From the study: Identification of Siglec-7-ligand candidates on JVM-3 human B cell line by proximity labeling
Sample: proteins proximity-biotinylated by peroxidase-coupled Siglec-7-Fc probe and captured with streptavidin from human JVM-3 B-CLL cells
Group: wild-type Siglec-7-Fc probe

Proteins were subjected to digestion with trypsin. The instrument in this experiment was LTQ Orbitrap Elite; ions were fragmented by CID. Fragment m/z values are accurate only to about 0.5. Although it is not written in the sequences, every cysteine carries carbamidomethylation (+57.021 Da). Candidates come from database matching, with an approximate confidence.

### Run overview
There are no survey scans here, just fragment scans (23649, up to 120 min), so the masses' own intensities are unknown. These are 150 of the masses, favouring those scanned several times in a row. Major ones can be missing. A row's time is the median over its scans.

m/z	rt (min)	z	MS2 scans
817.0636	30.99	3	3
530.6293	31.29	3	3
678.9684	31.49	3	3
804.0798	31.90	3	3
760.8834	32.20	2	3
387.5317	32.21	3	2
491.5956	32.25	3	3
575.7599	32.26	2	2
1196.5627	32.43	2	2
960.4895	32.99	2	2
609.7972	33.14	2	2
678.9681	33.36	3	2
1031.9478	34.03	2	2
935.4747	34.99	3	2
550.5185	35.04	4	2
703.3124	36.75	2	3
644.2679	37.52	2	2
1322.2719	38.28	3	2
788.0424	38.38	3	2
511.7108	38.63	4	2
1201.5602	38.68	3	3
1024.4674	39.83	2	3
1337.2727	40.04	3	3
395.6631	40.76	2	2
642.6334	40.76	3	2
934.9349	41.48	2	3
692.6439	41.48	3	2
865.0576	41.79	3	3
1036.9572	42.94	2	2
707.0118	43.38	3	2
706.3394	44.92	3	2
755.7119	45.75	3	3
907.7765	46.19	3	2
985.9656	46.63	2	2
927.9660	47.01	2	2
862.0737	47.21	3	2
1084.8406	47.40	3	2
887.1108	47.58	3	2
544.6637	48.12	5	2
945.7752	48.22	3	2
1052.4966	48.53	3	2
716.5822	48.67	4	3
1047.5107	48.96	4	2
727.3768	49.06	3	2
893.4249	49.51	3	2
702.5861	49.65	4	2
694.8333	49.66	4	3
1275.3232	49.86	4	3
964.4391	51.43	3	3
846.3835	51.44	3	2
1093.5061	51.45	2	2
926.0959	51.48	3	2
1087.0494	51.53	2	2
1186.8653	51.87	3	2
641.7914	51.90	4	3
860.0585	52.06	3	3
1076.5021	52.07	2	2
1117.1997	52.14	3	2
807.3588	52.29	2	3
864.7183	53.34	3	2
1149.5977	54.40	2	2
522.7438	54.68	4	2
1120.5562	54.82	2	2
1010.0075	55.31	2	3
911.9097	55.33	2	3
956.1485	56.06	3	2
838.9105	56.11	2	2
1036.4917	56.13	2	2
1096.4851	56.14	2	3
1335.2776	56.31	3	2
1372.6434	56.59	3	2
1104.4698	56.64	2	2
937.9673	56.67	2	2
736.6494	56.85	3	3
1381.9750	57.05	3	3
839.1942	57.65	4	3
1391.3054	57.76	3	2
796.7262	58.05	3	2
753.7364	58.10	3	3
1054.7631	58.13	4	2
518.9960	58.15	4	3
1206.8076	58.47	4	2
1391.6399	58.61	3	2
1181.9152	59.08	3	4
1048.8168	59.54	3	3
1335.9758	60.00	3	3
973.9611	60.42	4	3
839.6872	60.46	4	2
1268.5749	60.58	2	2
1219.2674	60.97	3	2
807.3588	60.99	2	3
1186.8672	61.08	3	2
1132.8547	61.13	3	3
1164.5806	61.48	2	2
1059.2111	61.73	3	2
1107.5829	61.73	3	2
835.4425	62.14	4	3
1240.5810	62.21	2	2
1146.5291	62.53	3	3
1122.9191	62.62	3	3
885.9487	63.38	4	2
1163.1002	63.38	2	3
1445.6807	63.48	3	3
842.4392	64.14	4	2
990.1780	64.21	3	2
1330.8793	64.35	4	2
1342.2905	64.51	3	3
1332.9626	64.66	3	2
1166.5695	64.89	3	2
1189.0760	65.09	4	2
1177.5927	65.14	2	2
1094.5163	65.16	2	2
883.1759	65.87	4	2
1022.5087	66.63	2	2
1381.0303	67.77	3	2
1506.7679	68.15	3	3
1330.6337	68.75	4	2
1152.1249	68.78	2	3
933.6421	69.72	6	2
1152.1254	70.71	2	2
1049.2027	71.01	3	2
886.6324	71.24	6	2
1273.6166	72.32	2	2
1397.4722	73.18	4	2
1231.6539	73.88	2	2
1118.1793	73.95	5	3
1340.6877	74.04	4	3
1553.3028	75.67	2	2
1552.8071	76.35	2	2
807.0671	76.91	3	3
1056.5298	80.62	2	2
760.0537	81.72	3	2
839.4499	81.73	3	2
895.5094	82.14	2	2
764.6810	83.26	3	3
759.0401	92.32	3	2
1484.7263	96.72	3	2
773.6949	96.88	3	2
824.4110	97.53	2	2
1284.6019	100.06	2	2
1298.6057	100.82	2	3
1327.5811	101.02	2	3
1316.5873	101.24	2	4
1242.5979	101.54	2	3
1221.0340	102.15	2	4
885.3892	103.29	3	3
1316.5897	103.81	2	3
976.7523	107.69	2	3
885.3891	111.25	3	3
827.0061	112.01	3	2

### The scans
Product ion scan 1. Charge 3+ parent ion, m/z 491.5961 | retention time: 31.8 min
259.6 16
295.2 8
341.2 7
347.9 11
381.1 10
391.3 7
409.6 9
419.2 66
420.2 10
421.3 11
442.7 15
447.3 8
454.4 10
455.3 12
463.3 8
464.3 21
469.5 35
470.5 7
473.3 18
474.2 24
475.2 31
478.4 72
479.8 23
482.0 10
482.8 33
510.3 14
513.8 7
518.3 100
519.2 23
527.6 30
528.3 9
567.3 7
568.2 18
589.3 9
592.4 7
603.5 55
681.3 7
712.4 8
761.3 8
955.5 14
What each peak is:
mz,ion
419.2,y3 +EDR
518.3,y4 +V
259.6,y4++
589.3,y5 +A
295.2,y5++
761.3,y7 +N(deam)G
381.1,y7++
409.6,y8++ +G
510.3,y10++ +NS
341.2,b3 +KLV
454.4,b4 +I
712.4,b7 +NSG
442.7,b9++ +N(deam)G
955.5,b10 +A
478.4,b10++
527.6,b11++ +V
592.4,b12++ +E
347.9,b7-H2O++
469.5,b10-H2O++
420.2,y3 iso1
519.2,y4 iso1
First choice: KLVINSGN(deam)GAVEDR 95%
Source protein: CD44 antigen (CD44, P16070)

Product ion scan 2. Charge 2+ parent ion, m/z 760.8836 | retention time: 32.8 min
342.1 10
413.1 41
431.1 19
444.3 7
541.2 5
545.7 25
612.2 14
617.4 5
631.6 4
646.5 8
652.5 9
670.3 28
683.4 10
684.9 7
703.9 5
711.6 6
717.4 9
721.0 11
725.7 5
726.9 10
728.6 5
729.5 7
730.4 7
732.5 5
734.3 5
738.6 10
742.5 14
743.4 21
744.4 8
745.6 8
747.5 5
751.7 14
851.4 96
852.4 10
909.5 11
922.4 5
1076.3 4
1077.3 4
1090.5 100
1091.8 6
What each peak is:
mz,ion
444.3,y4
541.2,y5 +P
612.2,y6 +A
683.4,y7 +A
851.4,y9 +PA
922.4,y10 +A
1090.5,y12 +PA
545.7,y12++
431.1,b4
670.3,b7 +PAA
909.5,b10 +PAA
1077.3,b12 +AP
342.1,b3-H2O
413.1,b4-H2O
652.5,b7-H2O
751.7,parent-H2O++
852.4,y9 iso1
First choice: (ac)-SETAPAAPAAAPPAEK 99%
Source protein: Histone H1.2 (H1-2, P16403)

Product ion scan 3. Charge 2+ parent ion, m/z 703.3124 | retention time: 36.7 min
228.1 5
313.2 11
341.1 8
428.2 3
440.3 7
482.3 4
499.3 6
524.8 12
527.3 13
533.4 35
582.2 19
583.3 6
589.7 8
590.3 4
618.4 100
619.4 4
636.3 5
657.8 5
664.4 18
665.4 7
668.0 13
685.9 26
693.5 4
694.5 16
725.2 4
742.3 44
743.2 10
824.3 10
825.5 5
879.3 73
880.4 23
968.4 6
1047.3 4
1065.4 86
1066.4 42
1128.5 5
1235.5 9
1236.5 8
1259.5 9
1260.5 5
What each peak is:
mz,ion
582.2,y5
742.3,y6 +C
879.3,y7 +H
440.3,y7++
1065.4,y8 +W
533.4,y8++
589.7,y9++ +I
1235.5,y10 +G
618.4,y10++
668.0,y11++ +V
228.1,b3 +AVG
341.1,b4 +I
527.3,b5 +W
664.4,b6 +H
824.3,b7 +C
968.4,b9 +GS
1128.5,b10 +C
1259.5,b11 +M
725.2,y6-NH3
1047.3,y8-H2O
313.2,a4
499.3,a5
636.3,a6
694.5,parent-H2O++
583.3,y5 iso1
665.4,b6 iso1
743.2,y6 iso1
825.5,b7 iso1
880.4,y7 iso1
1066.4,y8 iso1
1236.5,y10 iso1
1260.5,b11 iso1
First choice: AVGIWHCGSCMK 99%
Source protein: Large ribosomal subunit protein eL43 (RPL37A, P61513)

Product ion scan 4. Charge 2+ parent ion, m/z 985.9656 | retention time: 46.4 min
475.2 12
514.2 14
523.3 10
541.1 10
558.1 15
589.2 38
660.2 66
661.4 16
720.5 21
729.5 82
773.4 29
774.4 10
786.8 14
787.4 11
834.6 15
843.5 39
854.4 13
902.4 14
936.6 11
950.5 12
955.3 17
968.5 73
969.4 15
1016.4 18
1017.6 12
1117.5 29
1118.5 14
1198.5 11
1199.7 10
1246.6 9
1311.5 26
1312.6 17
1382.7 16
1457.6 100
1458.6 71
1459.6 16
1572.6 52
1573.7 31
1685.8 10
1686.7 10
What each peak is:
mz,ion
475.2,y4
589.2,y5 +N
660.2,y6 +A
773.4,y7 +I
902.4,y8 +E
1016.4,y9 +N
1117.5,y10 +T
1246.6,y11 +E
1457.6,y13 +PN
729.5,y13++
1572.6,y14 +D
786.8,y14++
1685.8,y15 +L
843.5,y15++
936.6,y16++ +W
514.2,b4
854.4,b7 +PNE
1198.5,b10 +TNE
1311.5,b11 +I
1382.7,b12 +A
720.5,y13-H2O++
661.4,y6 iso1
774.4,y7 iso1
1017.6,y9 iso1
1118.5,y10 iso1
1199.7,b10 iso1
1312.6,b11 iso1
1458.6,y13 iso1
1573.7,y14 iso1
1686.7,y15 iso1
First choice: VWLDPNETNEIANANS(fo)R 85%
Source protein: Large ribosomal subunit protein eL19 (RPL19, P84098)

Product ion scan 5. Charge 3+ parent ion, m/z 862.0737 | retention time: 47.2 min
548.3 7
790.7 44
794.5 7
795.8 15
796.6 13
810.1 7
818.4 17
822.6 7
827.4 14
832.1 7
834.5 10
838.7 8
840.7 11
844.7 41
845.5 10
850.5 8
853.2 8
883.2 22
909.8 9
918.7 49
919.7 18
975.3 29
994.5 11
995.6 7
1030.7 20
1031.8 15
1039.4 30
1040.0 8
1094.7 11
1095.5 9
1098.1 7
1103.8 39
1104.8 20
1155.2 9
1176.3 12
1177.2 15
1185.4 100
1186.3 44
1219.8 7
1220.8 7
What each peak is:
mz,ion
794.5,y6
994.5,y8 +AE
818.4,y13++
883.2,y14++ +E
918.7,y15++ +A
975.3,y16++ +L
1039.4,y17++ +Q
1103.8,y18++ +E
1185.4,y19++ +Y
790.7,y19+++
795.8,b13++
1098.1,b18++
1155.2,b19++ +N
1219.8,b20++ +E
1094.7,y18-H2O++
822.6,b14-H2O++
995.6,y8 iso1
First choice: SQYEQLAEQNRKDAEAWFNEK 99%
Source protein: Keratin, type I cytoskeletal 10 (KRT10, P13645) (or a close relative), a common contaminant

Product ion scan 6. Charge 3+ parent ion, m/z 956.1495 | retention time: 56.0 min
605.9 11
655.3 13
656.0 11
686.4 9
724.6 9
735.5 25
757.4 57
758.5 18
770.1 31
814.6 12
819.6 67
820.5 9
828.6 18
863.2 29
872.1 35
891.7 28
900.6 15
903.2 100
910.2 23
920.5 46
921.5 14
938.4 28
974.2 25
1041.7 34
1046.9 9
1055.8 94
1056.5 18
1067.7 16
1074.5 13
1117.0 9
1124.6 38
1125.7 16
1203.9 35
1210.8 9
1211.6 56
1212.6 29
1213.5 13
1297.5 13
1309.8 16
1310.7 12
What each peak is:
mz,ion
757.4,y7
920.5,y8 +Y
1124.6,y10 +GF
1211.6,y11 +S
656.0,y12++ +V
1210.8,b10
605.9,b10++
1309.8,b11 +V
735.5,b12++ +C
828.6,b14++ +SV
872.1,b15++ +S
900.6,b16++ +G
974.2,b17++ +F
1055.8,b18++ +Y
1297.5,b23++
770.1,b13-H2O++
819.6,b14-H2O++
863.2,b15-H2O++
891.7,b16-H2O++
1067.7,y9 or y19++
758.5,y7 iso1
921.5,y8 iso1
1125.7,y10 iso1
1212.6,y11 iso1
First choice: (fo)-TQPLQHHNLLVCSVSGFYPGSIEVR 15%; alternatively T(fo)QPLQHHNLLVCSVSGFYPGSIEVR 10%
Source protein: HLA class II histocompatibility antigen, DR beta 3 chain (HLA-DRB3, P79483) (or a close relative), if the peptide is right

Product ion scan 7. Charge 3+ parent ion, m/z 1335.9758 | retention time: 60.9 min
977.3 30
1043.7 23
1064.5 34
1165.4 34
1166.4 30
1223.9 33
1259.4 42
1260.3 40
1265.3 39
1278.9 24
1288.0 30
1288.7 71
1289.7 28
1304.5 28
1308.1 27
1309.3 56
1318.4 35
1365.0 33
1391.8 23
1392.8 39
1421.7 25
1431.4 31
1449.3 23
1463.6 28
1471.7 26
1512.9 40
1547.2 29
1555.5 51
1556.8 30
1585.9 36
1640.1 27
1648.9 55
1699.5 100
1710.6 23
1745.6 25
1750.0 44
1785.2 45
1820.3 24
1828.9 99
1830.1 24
What each peak is:
mz,ion
977.3,y9
1064.5,y10 +S
1165.4,y11 +T
1391.8,y13 +LL
1259.4,y23++
1288.0,y24++ +G
1555.5,y29++
1785.2,y33++
1265.3,y35+++ +HS
1431.4,b13
1745.6,b17
1043.7,b20++ +ARI
1308.1,b24++
1365.0,b25++ +L
1471.7,b27++ +LT
1304.5,a12
1166.4,y11 iso1
First choice: (fo)-NAHSATTWSGQYVGGAEARINTQWLLTSGTTEANAWK 20%; alternatively NAHS(fo)ATTWSGQYVGGAEARINTQWLLTSGTTEANAWK 10%
Source protein: Streptavidin (P22629, Streptomyces avidinii), a common contaminant, if the peptide is right

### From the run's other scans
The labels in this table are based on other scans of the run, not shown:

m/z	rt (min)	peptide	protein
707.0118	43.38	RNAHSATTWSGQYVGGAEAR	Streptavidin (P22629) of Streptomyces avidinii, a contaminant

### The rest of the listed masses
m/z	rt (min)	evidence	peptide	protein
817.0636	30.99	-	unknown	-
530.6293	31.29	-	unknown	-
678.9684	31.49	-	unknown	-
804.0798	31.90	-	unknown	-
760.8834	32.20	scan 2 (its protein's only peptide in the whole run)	(ac)-SETAPAAPAAAPPAEK	H1-2 (rests on one peptide)
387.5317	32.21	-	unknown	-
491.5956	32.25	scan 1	KLVINSGN(deam)GAVEDR	CD44
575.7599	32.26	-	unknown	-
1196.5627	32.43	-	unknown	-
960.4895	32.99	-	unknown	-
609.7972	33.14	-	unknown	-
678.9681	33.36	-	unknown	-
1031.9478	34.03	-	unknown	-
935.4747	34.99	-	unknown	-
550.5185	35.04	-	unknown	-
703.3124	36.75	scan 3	AVGIWHCGSCMK	RPL37A
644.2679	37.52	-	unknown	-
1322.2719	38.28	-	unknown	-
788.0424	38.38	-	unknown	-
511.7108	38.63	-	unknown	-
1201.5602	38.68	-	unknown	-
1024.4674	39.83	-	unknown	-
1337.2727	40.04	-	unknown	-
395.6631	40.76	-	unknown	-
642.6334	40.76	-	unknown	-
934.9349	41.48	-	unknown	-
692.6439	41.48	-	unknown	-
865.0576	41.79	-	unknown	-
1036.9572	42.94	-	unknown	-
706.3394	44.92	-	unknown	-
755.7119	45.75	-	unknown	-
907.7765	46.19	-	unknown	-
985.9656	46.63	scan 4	VWLDPNETNEIANANS(fo)R	RPL19
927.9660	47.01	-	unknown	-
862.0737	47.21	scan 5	SQYEQLAEQNRKDAEAWFNEK	KRT10 (or a close relative), a contaminant
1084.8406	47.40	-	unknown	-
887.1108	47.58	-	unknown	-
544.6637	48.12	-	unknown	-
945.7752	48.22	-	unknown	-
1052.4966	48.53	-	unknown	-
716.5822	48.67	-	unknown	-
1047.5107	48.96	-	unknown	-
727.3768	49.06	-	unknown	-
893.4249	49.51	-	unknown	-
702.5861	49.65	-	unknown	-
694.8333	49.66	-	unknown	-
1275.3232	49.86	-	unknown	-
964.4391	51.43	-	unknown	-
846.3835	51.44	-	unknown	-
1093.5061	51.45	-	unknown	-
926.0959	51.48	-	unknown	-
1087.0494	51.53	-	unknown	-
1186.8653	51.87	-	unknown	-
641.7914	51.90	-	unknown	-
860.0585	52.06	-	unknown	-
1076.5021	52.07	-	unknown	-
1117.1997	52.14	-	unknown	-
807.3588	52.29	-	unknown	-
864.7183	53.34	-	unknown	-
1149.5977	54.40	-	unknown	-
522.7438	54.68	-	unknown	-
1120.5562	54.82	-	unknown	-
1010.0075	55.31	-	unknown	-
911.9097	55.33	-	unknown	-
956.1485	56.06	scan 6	(fo)-TQPLQHHNLLVCSVSGFYPGSIEVR (only a guess)	HLA-DRB3 (or a close relative), if the peptide is right
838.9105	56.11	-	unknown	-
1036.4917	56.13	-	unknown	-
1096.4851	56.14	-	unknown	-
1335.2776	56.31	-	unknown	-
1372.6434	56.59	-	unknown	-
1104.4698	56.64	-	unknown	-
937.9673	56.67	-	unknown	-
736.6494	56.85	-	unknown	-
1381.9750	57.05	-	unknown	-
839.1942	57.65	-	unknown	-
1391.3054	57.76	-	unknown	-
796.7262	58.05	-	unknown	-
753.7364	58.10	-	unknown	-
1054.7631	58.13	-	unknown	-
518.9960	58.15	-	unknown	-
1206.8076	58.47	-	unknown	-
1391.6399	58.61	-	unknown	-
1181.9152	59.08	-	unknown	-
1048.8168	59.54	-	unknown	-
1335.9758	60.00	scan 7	(fo)-NAHSATTWSGQYVGGAEARINTQWLLTSGTTEANAWK (only a guess)	Streptavidin (P22629) of Streptomyces avidinii, a contaminant, if the peptide is right
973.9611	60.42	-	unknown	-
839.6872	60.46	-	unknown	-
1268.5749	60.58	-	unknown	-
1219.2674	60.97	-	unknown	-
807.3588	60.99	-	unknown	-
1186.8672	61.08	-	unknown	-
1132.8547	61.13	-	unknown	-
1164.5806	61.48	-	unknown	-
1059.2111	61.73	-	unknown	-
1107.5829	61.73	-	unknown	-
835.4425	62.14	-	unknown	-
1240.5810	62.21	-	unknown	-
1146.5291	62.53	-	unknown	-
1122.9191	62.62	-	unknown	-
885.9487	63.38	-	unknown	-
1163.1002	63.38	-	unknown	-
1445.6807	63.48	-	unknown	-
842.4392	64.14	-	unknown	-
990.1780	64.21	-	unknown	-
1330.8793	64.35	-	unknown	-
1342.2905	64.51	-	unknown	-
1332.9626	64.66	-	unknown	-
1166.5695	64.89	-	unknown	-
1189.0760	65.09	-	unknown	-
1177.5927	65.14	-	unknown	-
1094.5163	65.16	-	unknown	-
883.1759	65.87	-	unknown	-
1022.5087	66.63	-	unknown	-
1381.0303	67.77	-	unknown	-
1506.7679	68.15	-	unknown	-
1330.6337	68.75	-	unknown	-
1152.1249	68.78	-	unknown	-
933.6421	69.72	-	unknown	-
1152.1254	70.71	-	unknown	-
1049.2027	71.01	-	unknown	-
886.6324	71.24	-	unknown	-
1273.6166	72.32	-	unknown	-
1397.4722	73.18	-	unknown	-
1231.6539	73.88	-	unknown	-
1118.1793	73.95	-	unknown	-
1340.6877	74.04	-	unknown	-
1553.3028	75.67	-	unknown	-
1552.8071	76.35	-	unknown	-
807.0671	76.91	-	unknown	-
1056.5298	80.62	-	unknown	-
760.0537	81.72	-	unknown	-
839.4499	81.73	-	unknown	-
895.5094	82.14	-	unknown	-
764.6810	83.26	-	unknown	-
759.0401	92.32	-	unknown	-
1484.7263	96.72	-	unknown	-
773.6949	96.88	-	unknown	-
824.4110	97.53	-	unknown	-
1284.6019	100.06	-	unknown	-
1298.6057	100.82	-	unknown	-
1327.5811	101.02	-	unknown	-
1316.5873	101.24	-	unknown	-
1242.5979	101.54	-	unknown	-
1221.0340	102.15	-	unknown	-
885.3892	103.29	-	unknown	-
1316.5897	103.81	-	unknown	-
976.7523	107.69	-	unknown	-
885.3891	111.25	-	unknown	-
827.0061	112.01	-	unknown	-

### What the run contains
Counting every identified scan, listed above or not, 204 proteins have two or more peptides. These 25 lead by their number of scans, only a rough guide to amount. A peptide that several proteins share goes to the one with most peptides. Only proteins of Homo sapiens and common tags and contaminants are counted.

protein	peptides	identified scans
Streptavidin (P22629, Streptomyces avidinii), a common contaminant	56	1128
Trypsin (P00761, Sus scrofa), a common contaminant	22	100
Keratin, type II cytoskeletal 1 (KRT1, P04264), a common contaminant	39	96
Albumin (ALB, P02769, Bos taurus), a common contaminant	44	79
Keratin, type I cytoskeletal 10 (KRT10, P13645), a common contaminant	32	75
Transferrin receptor protein 1 (TFRC, P02786)	32	57
Methylcrotonoyl-CoA carboxylase subunit alpha, mitochondrial (MCCC1, Q96RQ3)	31	56
Large ribosomal subunit protein eL43 (RPL37A, P61513)	10	52
Keratin, type I cytoskeletal 9 (KRT9, P35527), a common contaminant	28	51
Keratin, type II cytoskeletal 2 epidermal (KRT2, P35908), a common contaminant	29	46
Myb-binding protein 1A (MYBBP1A, Q9BQG0)	29	38
Cell growth-regulating nucleolar protein (LYAR, Q9NX58)	17	33
HLA class I histocompatibility antigen, A alpha chain (HLA-A, P04439)	12	32
Large ribosomal subunit protein eL36 (RPL36, Q9Y3U8)	6	30
Large ribosomal subunit protein uL29 (RPL35, P42766)	7	29
Propionyl-CoA carboxylase alpha chain, mitochondrial (PCCA, P05165)	23	28
CD44 antigen (CD44, P16070)	11	27
Large ribosomal subunit protein uL24 (RPL26, P61254)	11	27
Actin, cytoplasmic 2 (ACTG1, P63261) (or a close relative)	13	26
HLA class II histocompatibility antigen, DR alpha chain (HLA-DRA, P01903)	11	26
Large ribosomal subunit protein eL19 (RPL19, P84098)	10	26
ATP-dependent RNA helicase DDX18 (DDX18, Q9NVP1)	20	24
Serine/arginine repetitive matrix protein 1 (SRRM1, Q8IYB3)	14	24
Gamma-interferon-inducible protein 16 (IFI16, Q16666)	16	23
Large ribosomal subunit protein eL13 (RPL13, P26373)	10	23